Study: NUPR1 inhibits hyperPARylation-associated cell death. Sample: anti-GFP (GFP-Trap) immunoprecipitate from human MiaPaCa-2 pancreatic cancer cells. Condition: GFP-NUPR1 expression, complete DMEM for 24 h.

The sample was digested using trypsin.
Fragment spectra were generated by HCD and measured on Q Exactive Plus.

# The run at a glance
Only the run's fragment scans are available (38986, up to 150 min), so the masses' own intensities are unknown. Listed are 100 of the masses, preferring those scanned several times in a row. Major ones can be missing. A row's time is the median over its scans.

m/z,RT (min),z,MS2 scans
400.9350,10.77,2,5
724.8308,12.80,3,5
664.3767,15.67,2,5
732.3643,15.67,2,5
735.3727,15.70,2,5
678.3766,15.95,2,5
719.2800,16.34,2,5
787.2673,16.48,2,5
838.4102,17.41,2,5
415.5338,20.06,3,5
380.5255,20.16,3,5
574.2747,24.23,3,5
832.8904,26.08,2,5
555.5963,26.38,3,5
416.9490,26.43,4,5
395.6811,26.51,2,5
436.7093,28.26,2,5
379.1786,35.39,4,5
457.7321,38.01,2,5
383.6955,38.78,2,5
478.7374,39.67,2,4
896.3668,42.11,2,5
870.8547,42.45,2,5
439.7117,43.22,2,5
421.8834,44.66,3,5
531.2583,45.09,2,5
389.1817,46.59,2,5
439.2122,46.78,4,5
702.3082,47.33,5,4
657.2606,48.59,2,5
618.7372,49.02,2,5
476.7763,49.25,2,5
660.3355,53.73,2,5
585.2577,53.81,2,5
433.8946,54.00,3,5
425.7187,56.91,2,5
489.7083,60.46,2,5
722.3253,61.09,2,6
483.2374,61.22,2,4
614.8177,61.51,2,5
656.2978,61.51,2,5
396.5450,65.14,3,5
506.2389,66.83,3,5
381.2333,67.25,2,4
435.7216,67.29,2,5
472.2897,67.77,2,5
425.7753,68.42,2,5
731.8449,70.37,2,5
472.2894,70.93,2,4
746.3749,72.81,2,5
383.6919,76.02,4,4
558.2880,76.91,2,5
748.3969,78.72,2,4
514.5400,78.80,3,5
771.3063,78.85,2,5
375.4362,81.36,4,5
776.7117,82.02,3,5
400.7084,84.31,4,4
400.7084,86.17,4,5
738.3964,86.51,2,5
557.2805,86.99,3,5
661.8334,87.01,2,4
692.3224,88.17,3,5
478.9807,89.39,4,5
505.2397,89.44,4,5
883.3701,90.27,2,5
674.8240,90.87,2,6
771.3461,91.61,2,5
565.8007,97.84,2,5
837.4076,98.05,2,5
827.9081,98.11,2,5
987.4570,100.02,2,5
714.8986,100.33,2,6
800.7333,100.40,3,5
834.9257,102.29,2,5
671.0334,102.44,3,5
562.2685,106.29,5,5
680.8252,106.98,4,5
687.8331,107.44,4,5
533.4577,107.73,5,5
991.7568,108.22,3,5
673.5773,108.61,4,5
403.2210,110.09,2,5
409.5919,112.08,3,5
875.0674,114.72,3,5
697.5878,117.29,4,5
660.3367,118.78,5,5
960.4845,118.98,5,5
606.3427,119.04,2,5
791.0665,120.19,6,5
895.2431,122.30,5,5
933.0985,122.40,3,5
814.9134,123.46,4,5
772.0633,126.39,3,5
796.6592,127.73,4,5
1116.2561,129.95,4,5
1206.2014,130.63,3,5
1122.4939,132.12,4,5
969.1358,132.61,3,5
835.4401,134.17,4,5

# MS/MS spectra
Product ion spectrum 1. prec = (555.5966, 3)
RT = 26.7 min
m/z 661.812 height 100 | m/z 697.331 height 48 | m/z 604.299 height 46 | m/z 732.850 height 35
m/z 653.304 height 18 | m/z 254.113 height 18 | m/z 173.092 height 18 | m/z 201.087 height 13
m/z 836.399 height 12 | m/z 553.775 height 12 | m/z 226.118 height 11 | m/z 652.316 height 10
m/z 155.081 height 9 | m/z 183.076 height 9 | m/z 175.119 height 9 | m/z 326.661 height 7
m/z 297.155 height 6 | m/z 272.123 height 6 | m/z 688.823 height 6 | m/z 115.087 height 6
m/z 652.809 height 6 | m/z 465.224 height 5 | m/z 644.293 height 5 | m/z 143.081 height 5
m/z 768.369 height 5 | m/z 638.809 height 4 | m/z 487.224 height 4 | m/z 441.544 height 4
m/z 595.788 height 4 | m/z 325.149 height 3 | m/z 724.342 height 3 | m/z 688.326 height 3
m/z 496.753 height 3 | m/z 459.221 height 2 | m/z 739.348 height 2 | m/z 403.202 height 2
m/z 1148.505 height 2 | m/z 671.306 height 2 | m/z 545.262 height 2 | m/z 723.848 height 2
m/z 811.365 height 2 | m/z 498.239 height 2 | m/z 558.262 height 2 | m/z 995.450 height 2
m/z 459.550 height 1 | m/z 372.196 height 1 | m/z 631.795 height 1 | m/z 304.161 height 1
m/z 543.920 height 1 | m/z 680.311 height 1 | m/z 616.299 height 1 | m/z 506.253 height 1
Interpretation: EAAAN(deam)TNRPSPGGHER, 99%
Assigned peaks:
115.09: int(AA-CO)
143.08: int(AA)
155.08: int(PG)
173.09: a2
175.12: y1
183.08: b2-H2O
201.09: b2
254.11: b3-H2O
272.12: b3
304.16: y2
325.15: b4-H2O
326.66: y6 2+
372.20: int(TNR)
465.22: y13 3+
487.22: int(N(deam)TNR)
496.75: y9 2+
498.24: y4
545.26: y10-NH3 2+
553.78: y10 2+
595.79: y11-NH3 2+
604.30: y11 2+
652.32: y6
652.81: y12-H2O 2+
653.30: y12-NH3 2+
661.81: y12 2+
688.33: y13-H2O 2+
688.82: y13-NH3 2+
697.33: y13 2+
723.85: y14-H2O 2+
724.34: y14-NH3 2+
732.85: y14 2+
739.35: y7
768.37: y15 2+
811.37: b8-H2O
836.40: y8
995.45: b10-H2O

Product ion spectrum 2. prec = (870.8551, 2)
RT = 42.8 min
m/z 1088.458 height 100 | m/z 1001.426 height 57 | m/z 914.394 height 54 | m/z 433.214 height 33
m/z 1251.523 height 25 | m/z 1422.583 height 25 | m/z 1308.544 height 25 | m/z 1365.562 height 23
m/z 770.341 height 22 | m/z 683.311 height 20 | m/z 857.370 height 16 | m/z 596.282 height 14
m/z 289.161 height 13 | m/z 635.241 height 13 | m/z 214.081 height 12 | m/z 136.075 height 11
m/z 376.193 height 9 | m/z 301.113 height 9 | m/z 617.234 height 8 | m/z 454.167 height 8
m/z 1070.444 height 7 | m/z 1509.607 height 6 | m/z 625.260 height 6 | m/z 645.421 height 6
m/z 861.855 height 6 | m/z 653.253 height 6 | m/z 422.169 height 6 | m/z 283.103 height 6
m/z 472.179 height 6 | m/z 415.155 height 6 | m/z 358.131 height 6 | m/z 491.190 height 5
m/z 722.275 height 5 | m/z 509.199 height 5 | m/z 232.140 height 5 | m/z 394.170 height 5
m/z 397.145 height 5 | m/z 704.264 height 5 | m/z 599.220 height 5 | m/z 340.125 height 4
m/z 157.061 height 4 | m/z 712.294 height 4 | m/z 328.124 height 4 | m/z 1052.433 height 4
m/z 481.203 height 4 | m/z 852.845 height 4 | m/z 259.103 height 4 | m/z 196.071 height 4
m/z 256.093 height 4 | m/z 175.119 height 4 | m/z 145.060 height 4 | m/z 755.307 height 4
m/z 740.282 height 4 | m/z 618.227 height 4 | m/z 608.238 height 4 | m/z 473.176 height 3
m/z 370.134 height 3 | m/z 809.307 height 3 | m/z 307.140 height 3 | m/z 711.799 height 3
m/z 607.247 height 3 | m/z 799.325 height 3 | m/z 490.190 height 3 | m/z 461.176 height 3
Interpretation: GSSSGGGYSSGSSSYGSGGR, 99%
Assigned peaks:
136.08: imm Y
145.06: b2
175.12: y1
214.08: b3-H2O
232.14: y2
259.10: int(SGGG)
289.16: y3
301.11: b4-H2O
358.13: b5-H2O
376.19: y4
415.16: b6-H2O
433.21: y5
472.18: b7-H2O
490.19: b7
596.28: y6
625.26: a8
635.24: b8-H2O
653.25: b8
683.31: y7
711.80: y16 2+
712.29: y16 2+ 13C
722.28: b9-H2O
740.28: b9
755.31: y17 2+
770.34: y8
809.31: b10-H2O
857.37: y9
861.86: parent-H2O 2+
914.39: y10
1001.43: y11
1070.44: y12-H2O
1088.46: y12
1251.52: y13
1308.54: y14
1365.56: y15
1422.58: y16
1509.61: y17

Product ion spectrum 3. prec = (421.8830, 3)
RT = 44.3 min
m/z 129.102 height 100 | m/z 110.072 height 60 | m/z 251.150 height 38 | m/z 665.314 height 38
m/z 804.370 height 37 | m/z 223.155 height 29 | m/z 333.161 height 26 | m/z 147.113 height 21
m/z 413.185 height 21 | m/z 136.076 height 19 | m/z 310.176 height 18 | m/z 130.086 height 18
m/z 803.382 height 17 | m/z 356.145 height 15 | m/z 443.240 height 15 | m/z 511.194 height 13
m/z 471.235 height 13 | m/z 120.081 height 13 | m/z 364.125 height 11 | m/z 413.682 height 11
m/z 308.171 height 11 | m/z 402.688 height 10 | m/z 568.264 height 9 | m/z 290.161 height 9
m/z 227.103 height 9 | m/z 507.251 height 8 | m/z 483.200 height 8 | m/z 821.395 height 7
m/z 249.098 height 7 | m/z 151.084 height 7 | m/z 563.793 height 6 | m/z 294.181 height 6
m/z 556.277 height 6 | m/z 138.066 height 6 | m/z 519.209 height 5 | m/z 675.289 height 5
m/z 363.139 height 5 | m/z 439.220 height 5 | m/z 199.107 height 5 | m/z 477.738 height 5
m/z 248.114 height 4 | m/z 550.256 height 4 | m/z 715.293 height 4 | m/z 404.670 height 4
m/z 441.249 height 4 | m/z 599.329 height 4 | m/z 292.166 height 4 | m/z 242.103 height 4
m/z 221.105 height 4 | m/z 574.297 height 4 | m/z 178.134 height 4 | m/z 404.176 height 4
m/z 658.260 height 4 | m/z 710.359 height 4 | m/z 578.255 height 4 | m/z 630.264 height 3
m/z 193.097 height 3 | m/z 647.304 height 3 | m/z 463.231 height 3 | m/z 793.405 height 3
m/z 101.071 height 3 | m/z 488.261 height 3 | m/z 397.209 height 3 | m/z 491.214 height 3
Interpretation: HLGYKPEEYK, 99%
Assigned peaks:
110.07: imm H
129.10: y1-H2O
130.09: y1-NH3
136.08: imm Y
147.11: y1
199.11: int(PE-CO)
223.16: a2
227.10: int(PE)
251.15: b2
290.16: b3-H2O
292.17: y2-H2O
308.17: b3
310.18: y2
333.16: y5 2+
356.15: int(PEE)
397.21: y6 2+
439.22: y3
443.24: a4
471.24: b4
477.74: b8 2+
507.25: y8 2+
519.21: int(PEEY)
550.26: y4-H2O
563.79: y9 2+
568.26: y4
599.33: b5
647.30: y5-H2O
665.31: y5
793.41: y6

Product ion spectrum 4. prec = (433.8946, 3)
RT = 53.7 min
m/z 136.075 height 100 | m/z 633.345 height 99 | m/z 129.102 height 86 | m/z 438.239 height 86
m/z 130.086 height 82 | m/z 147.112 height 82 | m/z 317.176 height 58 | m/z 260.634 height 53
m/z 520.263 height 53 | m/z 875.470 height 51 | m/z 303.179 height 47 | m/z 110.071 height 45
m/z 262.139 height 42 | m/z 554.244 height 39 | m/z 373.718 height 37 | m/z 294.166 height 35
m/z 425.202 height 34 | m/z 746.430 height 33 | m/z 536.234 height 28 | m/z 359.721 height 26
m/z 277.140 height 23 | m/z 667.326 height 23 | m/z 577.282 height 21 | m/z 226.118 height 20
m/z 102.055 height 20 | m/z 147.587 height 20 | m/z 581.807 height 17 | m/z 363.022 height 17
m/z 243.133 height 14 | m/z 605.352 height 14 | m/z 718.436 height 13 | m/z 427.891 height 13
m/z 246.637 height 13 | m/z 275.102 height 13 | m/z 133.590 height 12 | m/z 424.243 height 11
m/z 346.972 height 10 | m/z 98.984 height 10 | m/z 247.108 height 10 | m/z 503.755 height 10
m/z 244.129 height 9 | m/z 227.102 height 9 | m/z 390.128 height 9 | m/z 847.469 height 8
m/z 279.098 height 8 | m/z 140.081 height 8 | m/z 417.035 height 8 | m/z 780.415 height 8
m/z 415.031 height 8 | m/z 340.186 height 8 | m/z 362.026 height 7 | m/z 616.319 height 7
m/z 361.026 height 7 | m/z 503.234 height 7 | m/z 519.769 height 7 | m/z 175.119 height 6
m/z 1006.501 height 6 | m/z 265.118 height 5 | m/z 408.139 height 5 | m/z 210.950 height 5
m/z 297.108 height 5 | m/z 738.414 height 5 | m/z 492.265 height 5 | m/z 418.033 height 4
Interpretation: HRPELIEYDK, 99%
Assigned peaks:
102.06: imm E
110.07: imm H
129.10: y1-H2O
130.09: y1-NH3
136.08: imm Y
147.11: y1
147.59: b2 2+
227.10: int(PE)
243.13: int(EL)
244.13: y2-H2O
260.63: b4 2+
262.14: y2
277.14: b2-NH3
279.10: int(YD)
294.17: b2
317.18: b5 2+
340.19: int(PEL)
373.72: b6 2+
390.13: int(EYD-H2O)
408.14: int(EYD)
425.20: y3
427.89: parent-H2O 3+
438.24: b7 2+
492.27: a4
503.23: b4-NH3
503.76: y8 2+
519.77: b8 2+
520.26: b4
536.23: y4-H2O
554.24: y4
577.28: b9 2+
581.81: y9 2+
605.35: a5
616.32: b5-NH3
633.35: b5
667.33: y5
718.44: a6
746.43: b6
780.42: y6
875.47: b7
1006.50: y8

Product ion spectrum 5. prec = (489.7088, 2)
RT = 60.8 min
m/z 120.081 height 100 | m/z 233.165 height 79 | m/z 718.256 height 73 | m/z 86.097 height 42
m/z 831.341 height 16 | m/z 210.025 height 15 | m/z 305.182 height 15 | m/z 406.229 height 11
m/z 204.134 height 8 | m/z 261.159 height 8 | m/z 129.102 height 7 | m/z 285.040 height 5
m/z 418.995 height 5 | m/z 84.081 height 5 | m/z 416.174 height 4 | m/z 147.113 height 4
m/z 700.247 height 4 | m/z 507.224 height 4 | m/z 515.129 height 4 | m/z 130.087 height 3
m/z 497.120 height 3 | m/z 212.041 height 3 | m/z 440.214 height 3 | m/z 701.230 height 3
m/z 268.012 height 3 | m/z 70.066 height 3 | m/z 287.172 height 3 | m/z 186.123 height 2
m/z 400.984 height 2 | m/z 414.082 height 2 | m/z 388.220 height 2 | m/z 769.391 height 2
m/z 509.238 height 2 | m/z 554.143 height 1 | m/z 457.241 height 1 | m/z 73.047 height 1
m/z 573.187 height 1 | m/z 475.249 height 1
Interpretation: FC(cam)EHSGNK, 90%
Assigned peaks:
84.08: imm K-NH3
120.08: imm F
129.10: y1-H2O
130.09: y1-NH3
147.11: y1
416.17: y7 2+
700.25: b6-H2O
718.26: b6
831.34: y7

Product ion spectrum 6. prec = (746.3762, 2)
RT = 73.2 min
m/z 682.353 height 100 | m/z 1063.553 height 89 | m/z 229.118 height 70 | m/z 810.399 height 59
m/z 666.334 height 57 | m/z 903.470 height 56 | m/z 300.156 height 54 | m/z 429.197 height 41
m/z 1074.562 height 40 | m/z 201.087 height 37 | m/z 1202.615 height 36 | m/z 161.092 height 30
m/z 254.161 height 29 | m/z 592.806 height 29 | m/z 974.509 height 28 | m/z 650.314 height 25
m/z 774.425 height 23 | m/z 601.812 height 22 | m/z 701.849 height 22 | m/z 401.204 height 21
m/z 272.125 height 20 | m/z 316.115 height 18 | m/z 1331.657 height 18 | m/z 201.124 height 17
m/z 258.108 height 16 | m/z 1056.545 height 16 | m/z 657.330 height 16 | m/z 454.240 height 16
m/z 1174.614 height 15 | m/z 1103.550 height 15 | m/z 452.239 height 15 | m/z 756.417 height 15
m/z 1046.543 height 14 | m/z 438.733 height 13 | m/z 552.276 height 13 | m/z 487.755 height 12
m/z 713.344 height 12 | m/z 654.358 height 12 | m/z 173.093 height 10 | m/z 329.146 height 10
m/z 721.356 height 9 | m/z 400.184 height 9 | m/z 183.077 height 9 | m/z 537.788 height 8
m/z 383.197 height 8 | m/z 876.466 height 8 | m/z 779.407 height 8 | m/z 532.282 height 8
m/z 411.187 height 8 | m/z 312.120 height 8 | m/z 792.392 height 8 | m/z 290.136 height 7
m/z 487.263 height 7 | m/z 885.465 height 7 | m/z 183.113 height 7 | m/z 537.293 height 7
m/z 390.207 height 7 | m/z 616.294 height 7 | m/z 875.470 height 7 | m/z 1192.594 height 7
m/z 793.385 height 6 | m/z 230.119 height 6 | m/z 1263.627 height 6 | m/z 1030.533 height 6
Interpretation: LDAEPRPPPTQEAA, 99%
Assigned peaks:
161.09: y2
173.09: int(AE-CO)
183.08: int(AE-H2O)
201.09: int(AE)
201.12: a2
229.12: b2
254.16: int(PR)
258.11: int(QE)
272.13: y3-H2O
290.14: y3
300.16: b3
316.12: int(DAE)
329.15: int(QEA)
390.21: b7 2+
400.18: y4-H2O
401.20: a4
411.19: b4-H2O
429.20: b4
438.73: b8 2+
454.24: int(AEPR)
487.26: b9 2+
532.28: y10 2+
537.79: b10 2+
592.81: b11-H2O 2+
601.81: b11 2+
616.29: y6
650.31: int(PPPTQE)
654.36: a6
657.33: b12-H2O 2+
666.33: b12 2+
682.35: b6
701.85: b13 2+
713.34: y7
779.41: b7
792.39: y8-H2O
810.40: y8
876.47: b8
1056.55: b10-H2O
1063.55: y10
1074.56: b10
1192.59: y11
1202.62: b11
1263.63: y12
1331.66: b12

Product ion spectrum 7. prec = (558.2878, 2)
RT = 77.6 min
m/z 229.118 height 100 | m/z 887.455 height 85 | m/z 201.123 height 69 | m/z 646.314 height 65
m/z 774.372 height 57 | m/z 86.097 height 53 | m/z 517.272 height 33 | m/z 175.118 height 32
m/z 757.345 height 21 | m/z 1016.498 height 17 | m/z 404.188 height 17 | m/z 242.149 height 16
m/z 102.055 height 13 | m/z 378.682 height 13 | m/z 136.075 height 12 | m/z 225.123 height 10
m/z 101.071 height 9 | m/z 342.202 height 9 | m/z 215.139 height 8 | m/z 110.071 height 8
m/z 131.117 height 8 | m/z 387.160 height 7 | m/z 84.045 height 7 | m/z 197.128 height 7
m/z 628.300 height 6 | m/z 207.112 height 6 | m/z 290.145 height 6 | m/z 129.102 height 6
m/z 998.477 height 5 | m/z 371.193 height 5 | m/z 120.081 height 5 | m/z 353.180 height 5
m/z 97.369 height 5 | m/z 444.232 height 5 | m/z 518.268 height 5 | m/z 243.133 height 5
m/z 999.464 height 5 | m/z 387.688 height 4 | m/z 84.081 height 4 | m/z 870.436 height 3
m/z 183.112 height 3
Interpretation: VELQELNDR, 99%
Assigned peaks:
84.05: imm E-H2O
86.10: imm L/I
101.07: imm Q
102.06: imm E
175.12: y1
201.12: a2
215.14: int(EL-CO)
225.12: int(EL-H2O)
229.12: b2
242.15: int(LQ)
243.13: int(EL)
290.15: y2
342.20: b3
353.18: int(ELQ-H2O)
371.19: int(ELQ)
378.68: y6-H2O 2+
387.16: y3-NH3
387.69: y6 2+
404.19: y3
444.23: y7 2+
517.27: y4
628.30: y5-H2O
646.31: y5
757.35: y6-NH3
774.37: y6
870.44: y7-NH3
887.46: y7
999.46: y8-NH3
1016.50: y8

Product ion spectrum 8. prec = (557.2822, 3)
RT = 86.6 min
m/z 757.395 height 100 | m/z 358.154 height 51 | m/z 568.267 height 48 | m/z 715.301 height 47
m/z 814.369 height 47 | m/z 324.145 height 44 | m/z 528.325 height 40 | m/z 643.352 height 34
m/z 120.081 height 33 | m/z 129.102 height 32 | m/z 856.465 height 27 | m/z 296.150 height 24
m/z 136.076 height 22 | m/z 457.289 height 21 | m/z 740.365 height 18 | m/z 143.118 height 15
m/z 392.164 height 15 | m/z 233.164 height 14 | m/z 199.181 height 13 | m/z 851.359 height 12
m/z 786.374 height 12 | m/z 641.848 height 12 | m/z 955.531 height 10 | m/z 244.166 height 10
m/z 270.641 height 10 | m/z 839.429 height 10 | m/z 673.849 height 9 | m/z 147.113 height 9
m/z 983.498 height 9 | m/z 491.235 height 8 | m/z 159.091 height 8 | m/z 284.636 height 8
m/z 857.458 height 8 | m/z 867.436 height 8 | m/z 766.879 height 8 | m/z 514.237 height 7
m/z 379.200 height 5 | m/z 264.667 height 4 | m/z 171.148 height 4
Interpretation: HWPFM(ox)VVNDAGRPK, 99%
Assigned peaks:
120.08: imm F
129.10: y1-H2O
147.11: y1
159.09: imm W
244.17: y2
264.67: y5 2+
284.64: b4 2+
296.15: a2
324.15: b2
358.15: b5 2+
379.20: y7 2+
392.16: int(PFM(ox))
457.29: y4
491.24: int(PFM(ox)V)
528.33: y5
568.27: b4
641.85: y12-CH4SO 2+
643.35: y6
673.85: y12 2+
715.30: b5
740.37: y7-NH3
757.40: y7
786.37: a6
814.37: b6
839.43: y8-NH3
856.47: y8
955.53: y9

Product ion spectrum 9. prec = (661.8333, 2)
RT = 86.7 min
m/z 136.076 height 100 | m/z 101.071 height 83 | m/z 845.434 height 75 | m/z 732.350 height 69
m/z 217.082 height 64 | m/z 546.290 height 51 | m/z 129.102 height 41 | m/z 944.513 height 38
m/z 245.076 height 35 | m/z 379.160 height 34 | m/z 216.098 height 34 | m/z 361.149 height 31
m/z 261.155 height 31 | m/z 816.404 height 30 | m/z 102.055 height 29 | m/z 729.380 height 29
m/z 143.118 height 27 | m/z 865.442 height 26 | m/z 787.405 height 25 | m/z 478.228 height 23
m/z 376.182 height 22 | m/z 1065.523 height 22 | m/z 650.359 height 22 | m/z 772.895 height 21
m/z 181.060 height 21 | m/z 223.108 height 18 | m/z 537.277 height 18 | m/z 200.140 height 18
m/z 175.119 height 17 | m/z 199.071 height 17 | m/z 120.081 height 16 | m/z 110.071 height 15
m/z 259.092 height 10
Interpretation: YSQVLAN(deam)GLDNK, 98%
Assigned peaks:
101.07: imm Q
129.10: y1-H2O
136.08: imm Y
216.10: int(SQ)
223.11: a2
261.16: y2
361.15: b3-H2O
376.18: y3
379.16: b3
478.23: b4
546.29: y5
732.35: y7
845.43: y8

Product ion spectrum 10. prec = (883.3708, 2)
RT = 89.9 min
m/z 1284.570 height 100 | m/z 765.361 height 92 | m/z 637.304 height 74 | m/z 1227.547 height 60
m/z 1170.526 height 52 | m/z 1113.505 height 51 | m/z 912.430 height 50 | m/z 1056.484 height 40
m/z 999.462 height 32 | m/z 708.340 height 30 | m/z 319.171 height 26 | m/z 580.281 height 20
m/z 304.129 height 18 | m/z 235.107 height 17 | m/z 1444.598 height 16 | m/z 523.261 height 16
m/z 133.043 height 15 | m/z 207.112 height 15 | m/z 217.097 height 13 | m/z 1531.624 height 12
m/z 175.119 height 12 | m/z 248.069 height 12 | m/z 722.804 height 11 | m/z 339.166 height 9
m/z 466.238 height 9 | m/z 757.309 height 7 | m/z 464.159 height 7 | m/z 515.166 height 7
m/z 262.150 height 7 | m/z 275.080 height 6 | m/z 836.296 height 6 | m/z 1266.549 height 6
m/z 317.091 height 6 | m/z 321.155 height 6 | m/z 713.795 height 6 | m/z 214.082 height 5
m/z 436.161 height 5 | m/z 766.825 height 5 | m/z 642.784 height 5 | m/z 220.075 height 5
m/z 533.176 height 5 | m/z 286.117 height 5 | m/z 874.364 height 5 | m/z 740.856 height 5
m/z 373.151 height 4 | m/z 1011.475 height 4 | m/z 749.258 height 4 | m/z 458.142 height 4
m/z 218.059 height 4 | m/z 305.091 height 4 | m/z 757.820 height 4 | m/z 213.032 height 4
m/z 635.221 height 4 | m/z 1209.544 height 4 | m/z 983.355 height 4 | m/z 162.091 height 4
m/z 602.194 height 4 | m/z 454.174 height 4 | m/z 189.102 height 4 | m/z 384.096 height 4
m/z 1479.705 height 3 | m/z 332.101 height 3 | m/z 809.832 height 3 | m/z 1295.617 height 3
Interpretation: FSSC(cam)GGGGGSFGAGGGFGSR, 99%
Assigned peaks:
133.04: imm C(cam)
175.12: y1
207.11: a2
217.10: b2-H2O
218.06: int(C(cam)G)
220.08: int(SC(cam)-CO)
235.11: b2
248.07: int(SC(cam))
262.15: y2
275.08: int(C(cam)GG)
304.13: b3-H2O
305.09: int(SC(cam)G)
319.17: y3
332.10: int(C(cam)GGG)
464.16: b4-H2O
466.24: y4
523.26: y5
580.28: y6
635.22: b7-H2O
637.30: y7
642.78: y16 2+
708.34: y8
713.80: y17-H2O 2+
722.80: y17 2+
749.26: b9-H2O
757.31: y18-H2O 2+
765.36: y9
809.83: y19 2+
836.30: b10-H2O
874.36: parent-H2O 2+
912.43: y10
999.46: y11
1056.48: y12
1113.51: y13
1170.53: y14
1209.54: y15-H2O
1227.55: y15
1266.55: y16-H2O
1284.57: y16
1444.60: y17
1531.62: y18

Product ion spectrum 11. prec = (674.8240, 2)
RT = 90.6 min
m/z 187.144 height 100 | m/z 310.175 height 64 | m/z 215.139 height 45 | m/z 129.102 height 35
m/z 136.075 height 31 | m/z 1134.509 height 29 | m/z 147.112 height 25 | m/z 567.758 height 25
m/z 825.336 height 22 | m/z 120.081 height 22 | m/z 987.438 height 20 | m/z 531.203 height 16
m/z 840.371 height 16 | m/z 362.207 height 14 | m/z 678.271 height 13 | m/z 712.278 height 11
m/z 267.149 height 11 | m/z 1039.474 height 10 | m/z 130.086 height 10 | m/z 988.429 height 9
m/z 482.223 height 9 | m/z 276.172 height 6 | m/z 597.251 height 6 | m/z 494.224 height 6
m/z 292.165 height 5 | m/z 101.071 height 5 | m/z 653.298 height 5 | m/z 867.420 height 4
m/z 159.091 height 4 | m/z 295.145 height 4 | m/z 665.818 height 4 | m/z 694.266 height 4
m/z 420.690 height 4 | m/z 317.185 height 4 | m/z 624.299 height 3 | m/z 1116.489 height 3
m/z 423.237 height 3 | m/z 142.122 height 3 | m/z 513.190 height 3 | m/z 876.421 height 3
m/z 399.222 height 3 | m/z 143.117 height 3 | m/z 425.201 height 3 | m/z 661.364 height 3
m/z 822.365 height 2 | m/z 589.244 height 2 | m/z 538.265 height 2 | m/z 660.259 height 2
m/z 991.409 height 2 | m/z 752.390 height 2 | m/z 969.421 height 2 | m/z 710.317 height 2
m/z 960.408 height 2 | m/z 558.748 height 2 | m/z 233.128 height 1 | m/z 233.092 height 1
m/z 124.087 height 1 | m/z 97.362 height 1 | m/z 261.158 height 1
Interpretation: TIFFKDDGN(deam)YK, 99%
Assigned peaks:
120.08: imm F
129.10: y1-H2O
130.09: y1-NH3
136.08: imm Y
147.11: y1
187.14: a2
215.14: b2
261.16: int(IF)
267.15: int(FF-CO)
276.17: int(FK)
292.17: y2-H2O
295.15: int(FF)
310.18: y2
362.21: b3
420.69: y7 2+
423.24: int(FFK)
425.20: y3
482.22: y4
494.22: y8 2+
538.27: int(FFKD)
558.75: y9-H2O 2+
567.76: y9 2+
597.25: y5
624.30: y10 2+
665.82: parent-H2O 2+
694.27: y6-H2O
712.28: y6
752.39: b6
822.37: y7-H2O
840.37: y7
867.42: b7
969.42: y8-H2O
987.44: y8
1039.47: b9
1116.49: y9-H2O
1134.51: y9

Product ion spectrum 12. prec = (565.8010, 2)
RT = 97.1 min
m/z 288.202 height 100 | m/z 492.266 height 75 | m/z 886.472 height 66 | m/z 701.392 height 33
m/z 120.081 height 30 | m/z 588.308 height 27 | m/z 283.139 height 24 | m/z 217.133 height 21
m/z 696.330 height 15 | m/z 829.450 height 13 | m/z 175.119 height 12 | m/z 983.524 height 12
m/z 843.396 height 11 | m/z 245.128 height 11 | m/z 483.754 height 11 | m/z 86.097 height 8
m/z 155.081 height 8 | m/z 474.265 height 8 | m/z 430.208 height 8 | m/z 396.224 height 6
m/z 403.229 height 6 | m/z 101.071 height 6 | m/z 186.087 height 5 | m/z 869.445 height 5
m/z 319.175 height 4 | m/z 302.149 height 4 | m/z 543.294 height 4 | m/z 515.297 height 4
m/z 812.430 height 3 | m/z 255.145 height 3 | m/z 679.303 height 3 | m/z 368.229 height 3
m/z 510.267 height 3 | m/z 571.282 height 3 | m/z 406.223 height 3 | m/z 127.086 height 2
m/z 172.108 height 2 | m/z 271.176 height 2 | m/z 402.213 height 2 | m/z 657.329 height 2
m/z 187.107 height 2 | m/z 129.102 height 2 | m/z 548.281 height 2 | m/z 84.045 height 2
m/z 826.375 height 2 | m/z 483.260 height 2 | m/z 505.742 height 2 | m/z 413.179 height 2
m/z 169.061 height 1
Interpretation: FPGQLNADLR, 99%
Assigned peaks:
84.05: imm Q-NH3
86.10: imm L/I
101.07: imm Q
120.08: imm F
127.09: int(PG-CO)
155.08: int(PG)
175.12: y1
186.09: int(GQ)
217.13: a2
245.13: b2
271.18: y2-NH3
283.14: int(PGQ)
288.20: y2
302.15: b3
396.22: int(PGQL)
402.21: a4
403.23: y3
406.22: y7-H2O 2+
413.18: b4-NH3
430.21: b4
474.27: y4
483.26: y9-H2O 2+
483.75: y9-NH3 2+
492.27: y9 2+
510.27: int(PGQLN)
515.30: a5
543.29: b5
571.28: y5-NH3
588.31: y5
657.33: b6
701.39: y6
812.43: y7-NH3
826.38: b8-NH3
829.45: y7
843.40: b8
869.45: y8-NH3
886.47: y8
983.52: y9

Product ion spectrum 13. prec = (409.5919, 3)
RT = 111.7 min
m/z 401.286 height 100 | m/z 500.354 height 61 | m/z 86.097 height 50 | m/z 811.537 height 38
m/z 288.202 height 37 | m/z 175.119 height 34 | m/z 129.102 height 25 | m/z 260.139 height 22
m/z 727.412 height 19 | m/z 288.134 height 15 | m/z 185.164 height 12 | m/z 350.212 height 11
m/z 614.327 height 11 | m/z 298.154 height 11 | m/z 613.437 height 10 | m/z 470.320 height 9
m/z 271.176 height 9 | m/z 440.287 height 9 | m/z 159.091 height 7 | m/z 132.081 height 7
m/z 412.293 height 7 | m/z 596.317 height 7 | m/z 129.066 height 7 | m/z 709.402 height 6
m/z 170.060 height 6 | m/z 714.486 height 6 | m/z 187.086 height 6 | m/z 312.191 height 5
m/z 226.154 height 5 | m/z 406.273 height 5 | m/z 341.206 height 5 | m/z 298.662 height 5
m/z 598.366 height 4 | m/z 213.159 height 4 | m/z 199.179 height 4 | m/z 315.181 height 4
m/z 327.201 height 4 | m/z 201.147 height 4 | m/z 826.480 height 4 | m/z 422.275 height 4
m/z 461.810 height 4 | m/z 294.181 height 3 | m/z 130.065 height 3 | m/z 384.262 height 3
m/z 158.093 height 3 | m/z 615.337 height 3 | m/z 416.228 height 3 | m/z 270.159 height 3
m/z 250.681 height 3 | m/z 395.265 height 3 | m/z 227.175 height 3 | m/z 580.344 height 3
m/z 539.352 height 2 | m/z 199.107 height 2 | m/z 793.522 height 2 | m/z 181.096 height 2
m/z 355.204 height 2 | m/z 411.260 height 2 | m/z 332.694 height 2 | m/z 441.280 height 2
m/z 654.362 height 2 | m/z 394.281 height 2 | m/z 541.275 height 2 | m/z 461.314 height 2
Interpretation: TWKPTLVILR, 99%
Assigned peaks:
86.10: imm L/I
158.09: y1-NH3
159.09: imm W
175.12: y1
181.10: int(PT-H2O)
185.16: int(LV-CO)
199.11: int(PT)
199.18: int(IL-CO)
201.15: y3 2+
213.16: int(LV)
226.15: int(KP)
227.18: int(IL)
250.68: y4 2+
260.14: a2
271.18: y2-NH3
288.13: b2
288.20: y2
294.18: int(PTL-H2O)
298.66: b5-H2O 2+
312.19: int(PTL)
315.18: int(WK)
327.20: int(KPT)
355.20: b6-H2O 2+
384.26: y3-NH3
401.29: y3
406.27: y7 2+
411.26: int(PTLV)
416.23: b3
440.29: int(KPTL)
461.31: y8-H2O 2+
461.81: y8-NH3 2+
470.32: y8 2+
500.35: y4
596.32: b5-H2O
613.44: y5
614.33: b5
709.40: b6-H2O
714.49: y6
727.41: b6
793.52: y7-H2O
811.54: y7
826.48: b7

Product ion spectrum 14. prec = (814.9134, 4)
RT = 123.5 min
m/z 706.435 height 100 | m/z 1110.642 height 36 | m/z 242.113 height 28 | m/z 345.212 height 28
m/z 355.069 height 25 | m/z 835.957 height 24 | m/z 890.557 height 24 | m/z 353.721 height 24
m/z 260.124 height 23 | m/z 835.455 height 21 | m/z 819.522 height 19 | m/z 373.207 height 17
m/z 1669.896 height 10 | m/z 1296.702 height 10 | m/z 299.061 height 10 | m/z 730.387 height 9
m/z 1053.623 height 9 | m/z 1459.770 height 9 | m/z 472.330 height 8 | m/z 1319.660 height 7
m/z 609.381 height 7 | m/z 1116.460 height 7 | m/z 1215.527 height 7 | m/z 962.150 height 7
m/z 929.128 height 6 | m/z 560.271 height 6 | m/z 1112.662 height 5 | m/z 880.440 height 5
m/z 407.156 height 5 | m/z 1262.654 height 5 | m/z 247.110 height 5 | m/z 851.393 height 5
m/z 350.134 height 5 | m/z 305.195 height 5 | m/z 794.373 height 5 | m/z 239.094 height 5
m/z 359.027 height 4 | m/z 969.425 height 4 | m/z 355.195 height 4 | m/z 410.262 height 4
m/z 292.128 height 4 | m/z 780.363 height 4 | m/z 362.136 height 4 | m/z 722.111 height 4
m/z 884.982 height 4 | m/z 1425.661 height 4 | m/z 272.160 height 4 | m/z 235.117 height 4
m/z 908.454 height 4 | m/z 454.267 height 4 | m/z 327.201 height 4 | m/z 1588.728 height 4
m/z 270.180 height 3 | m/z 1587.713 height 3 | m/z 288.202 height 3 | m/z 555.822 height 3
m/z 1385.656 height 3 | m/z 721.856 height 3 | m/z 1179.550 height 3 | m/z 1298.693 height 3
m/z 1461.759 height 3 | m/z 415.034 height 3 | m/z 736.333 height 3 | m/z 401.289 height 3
Interpretation: TTGIVM(ox)DSGDGVTHTVPIYE(cam)GYALPHAILR, 90%
Assigned peaks:
235.12: int(PH)
242.11: b3-H2O
247.11: int(VM(ox))
260.12: b3
270.18: int(GIV)
272.16: int(TGI)
288.20: y2
292.13: int(GYA)
305.20: y5 2+
345.21: y6-NH3 2+
350.13: int(YE(cam))
353.72: y6 2+
355.20: b4-H2O
362.14: int(VM(ox)D)
373.21: b4
401.29: y3
407.16: int(YE(cam)G)
410.26: y7 2+
454.27: b5-H2O
472.33: y4
555.82: y10 2+
560.27: int(PIYE(cam))
609.38: y5
706.44: y6
730.39: y12 2+
794.37: b16 2+
819.52: y7
835.46: y14 2+
835.96: y14 2+ 13C
884.98: y15 2+
890.56: y8
962.15: y26 3+
1053.62: y9
1110.64: y10
1296.70: y11
1319.66: y24 2+
1459.77: y12
1587.71: b16
1588.73: b16 13C
1669.90: y14

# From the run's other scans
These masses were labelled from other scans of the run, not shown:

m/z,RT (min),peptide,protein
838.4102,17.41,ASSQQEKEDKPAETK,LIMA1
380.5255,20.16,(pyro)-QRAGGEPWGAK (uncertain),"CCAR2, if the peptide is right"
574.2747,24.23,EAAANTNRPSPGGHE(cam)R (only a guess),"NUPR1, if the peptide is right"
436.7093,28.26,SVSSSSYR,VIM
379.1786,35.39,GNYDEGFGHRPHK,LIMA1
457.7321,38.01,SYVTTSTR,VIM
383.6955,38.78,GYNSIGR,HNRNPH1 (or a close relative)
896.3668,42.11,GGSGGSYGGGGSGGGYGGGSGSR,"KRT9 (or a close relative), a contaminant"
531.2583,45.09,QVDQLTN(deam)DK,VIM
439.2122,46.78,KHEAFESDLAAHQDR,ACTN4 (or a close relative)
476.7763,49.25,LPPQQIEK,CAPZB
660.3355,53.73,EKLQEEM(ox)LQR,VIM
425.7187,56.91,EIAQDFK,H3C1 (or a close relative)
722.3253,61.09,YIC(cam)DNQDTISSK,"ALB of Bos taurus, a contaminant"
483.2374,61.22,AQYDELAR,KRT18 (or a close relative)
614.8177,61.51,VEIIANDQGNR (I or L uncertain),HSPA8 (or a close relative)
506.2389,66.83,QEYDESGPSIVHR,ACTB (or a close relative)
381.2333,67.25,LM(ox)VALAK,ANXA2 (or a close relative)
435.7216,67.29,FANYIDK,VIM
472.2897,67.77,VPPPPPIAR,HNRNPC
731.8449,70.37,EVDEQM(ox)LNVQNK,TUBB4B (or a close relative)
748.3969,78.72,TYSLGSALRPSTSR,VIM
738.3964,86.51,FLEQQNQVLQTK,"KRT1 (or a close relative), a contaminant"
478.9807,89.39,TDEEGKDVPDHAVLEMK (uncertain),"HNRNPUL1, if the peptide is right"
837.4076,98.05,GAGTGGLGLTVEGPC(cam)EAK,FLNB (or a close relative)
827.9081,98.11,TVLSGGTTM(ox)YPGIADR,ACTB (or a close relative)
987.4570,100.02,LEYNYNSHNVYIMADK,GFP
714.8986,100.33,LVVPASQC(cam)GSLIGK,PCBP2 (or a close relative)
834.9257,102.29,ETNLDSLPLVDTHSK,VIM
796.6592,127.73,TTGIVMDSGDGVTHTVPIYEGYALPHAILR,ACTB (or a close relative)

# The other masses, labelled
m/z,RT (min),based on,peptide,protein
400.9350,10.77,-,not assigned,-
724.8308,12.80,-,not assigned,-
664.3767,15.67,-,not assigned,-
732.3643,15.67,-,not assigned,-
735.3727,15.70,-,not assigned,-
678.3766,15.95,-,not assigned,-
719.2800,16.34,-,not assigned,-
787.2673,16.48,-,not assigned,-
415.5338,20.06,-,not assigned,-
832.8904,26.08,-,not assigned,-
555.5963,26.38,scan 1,EAAAN(deam)TNRPSPGGHER,NUPR1
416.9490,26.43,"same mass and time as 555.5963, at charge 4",EAAAN(deam)TNRPSPGGHER,NUPR1
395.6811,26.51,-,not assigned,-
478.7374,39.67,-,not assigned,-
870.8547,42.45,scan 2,GSSSGGGYSSGSSSYGSGGR,"KRT2 (or a close relative), a contaminant"
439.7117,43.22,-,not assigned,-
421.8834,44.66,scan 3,HLGYKPEEYK,MYO1C
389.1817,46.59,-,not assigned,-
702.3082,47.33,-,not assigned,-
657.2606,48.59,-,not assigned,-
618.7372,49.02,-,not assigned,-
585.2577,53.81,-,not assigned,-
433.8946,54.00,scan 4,HRPELIEYDK,ACTN4
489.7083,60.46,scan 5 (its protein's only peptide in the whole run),FC(cam)EHSGNK,RGS22 (rests on one peptide)
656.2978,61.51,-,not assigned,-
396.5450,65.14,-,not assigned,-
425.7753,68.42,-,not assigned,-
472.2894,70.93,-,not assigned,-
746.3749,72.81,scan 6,LDAEPRPPPTQEAA,FARSA
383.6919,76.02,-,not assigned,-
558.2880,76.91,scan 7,VELQELNDR,VIM (or a close relative)
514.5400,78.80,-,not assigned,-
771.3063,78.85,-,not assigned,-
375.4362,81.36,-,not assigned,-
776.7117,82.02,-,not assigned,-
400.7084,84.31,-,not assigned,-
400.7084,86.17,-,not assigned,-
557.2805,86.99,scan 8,HWPFM(ox)VVNDAGRPK,HSPA8
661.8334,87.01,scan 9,YSQVLAN(deam)GLDNK,RPS18
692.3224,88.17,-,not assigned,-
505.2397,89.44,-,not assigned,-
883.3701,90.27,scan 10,FSSC(cam)GGGGGSFGAGGGFGSR,"KRT1 (or a close relative), a contaminant"
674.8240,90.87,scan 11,TIFFKDDGN(deam)YK,GFP
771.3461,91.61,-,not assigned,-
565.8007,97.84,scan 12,FPGQLNADLR,TUBB4B (or a close relative)
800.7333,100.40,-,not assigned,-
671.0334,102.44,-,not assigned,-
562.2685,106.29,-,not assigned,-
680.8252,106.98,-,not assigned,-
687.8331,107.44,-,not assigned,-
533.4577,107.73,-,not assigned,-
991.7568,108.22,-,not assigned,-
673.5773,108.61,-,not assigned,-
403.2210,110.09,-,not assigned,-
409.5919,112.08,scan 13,TWKPTLVILR,ARPC1B
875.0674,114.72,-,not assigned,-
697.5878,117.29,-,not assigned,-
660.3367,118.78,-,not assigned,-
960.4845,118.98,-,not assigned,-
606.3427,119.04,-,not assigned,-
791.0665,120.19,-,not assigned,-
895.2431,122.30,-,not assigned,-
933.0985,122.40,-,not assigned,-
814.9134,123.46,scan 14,TTGIVM(ox)DSGDGVTHTVPIYE(cam)GYALPHAILR,ACTB (or a close relative)
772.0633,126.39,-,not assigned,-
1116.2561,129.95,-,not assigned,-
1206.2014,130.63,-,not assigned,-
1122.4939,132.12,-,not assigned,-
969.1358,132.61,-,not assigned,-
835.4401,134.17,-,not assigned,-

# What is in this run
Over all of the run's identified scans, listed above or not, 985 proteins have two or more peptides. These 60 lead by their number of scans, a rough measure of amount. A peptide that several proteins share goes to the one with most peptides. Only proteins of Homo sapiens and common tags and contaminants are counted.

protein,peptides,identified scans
"Actin, cytoplasmic 1 (ACTB, P60709)",57,862
"Vimentin (VIM, P08670)",70,575
"Green fluorescent protein (GFP, P42212, Aequorea victoria)",34,501
"Plectin (PLEC, Q15149)",209,306
"LIM domain and actin-binding protein 1 (LIMA1, Q9UHB6)",64,186
"Heat shock cognate 71 kDa protein (HSPA8, P11142)",44,169
"Alpha-actinin-4 (ACTN4, O43707)",60,156
"Keratin, type II cytoskeletal 1 (KRT1, P04264), a common contaminant",42,146
"Keratin, type II cytoskeletal 8 (KRT8, P05787)",33,129
"Unconventional myosin-XVIIIa (MYO18A, Q92614)",76,128
"Tubulin beta-4B chain (TUBB4B, P68371)",26,108
"Filamin-B (FLNB, O75369)",76,105
"Keratin, type I cytoskeletal 18 (KRT18, P05783)",33,105
"Albumin (ALB, P02769, Bos taurus), a common contaminant",44,103
"Drebrin (DBN1, Q16643)",32,100
"Trypsin (P00761, Sus scrofa), a common contaminant",15,99
"Keratin, type I cytoskeletal 10 (KRT10, P13645), a common contaminant",30,98
"Neuroblast differentiation-associated protein AHNAK (AHNAK, Q09666)",82,97
"Filamin-A (FLNA, P21333)",71,93
"Spectrin alpha chain, non-erythrocytic 1 (SPTAN1, Q13813)",72,87
"Keratin, type I cytoskeletal 9 (KRT9, P35527), a common contaminant",29,80
"Unconventional myosin-Ic (MYO1C, O00159)",41,79
"Spectrin beta chain, non-erythrocytic 1 (SPTBN1, Q01082)",57,75
"Fatty acid synthase (FASN, P49327)",53,73
"Glycogen phosphorylase, brain form (PYGB, P11216)",42,73
"F-actin-capping protein subunit beta (CAPZB, P47756)",21,69
"Tubulin alpha-1A chain (TUBA1A, Q71U36) (or a close relative)",24,67
"Supervillin (SVIL, O95425)",52,64
"Elongation factor 1-alpha 1 (EEF1A1, P68104) (or a close relative)",18,62
"Nuclear protein 1 (NUPR1, O60356)",8,59
"Keratin, type II cytoskeletal 2 epidermal (KRT2, P35908), a common contaminant",31,58
"Stress-70 protein, mitochondrial (HSPA9, P38646)",31,57
"Endoplasmic reticulum chaperone BiP (HSPA5, P11021)",31,57
"5'-nucleotidase (NT5E, P21589)",26,57
"DNA-dependent protein kinase catalytic subunit (PRKDC, P78527)",49,56
"Peroxiredoxin-1 (PRDX1, Q06830)",14,53
"Prelamin-A/C (LMNA, P02545)",33,49
"Src substrate cortactin (CTTN, Q14247)",29,49
"Inositol 1,4,5-trisphosphate-gated calcium channel ITPR3 (ITPR3, Q14573)",44,48
"Dynamin-like GTPase OPA1, mitochondrial (OPA1, O60313)",35,48
"Nucleolin (NCL, P19338)",28,46
"Myoferlin (MYOF, Q9NZM1)",42,45
"Clathrin heavy chain 1 (CLTC, Q00610)",35,45
"Trifunctional purine biosynthetic protein adenosine-3 (GART, P22102)",31,44
"Polyadenylate-binding protein 1 (PABPC1, P11940)",26,42
"Annexin A2 (ANXA2, P07355)",22,42
"Multifunctional protein CAD (CAD, P27708)",33,41
"Phenylalanine--tRNA ligase beta subunit (FARSB, Q9NSD9)",22,39
"CTP synthase 1 (CTPS1, P17812)",22,37
"Heterogeneous nuclear ribonucleoprotein M (HNRNPM, P52272)",25,35
"Elongation factor 2 (EEF2, P13639)",24,35
"Heterogeneous nuclear ribonucleoproteins A2/B1 (HNRNPA2B1, P22626)",17,35
"Heterogeneous nuclear ribonucleoprotein U (HNRNPU, Q00839)",22,34
"Poly [ADP-ribose] polymerase 1 (PARP1, P09874)",22,34
"Histone H4 (H4C1, P62805)",8,34
"RNA-binding protein FXR1 (FXR1, P51114)",21,33
"Actin-related protein 3 (ACTR3, P61158)",18,33
"Protein deacetylase HDAC6 (HDAC6, Q9UBN7)",17,33
"Small ribosomal subunit protein uS3 (RPS3, P23396)",17,33
"CD109 antigen (CD109, Q6YHK3)",26,32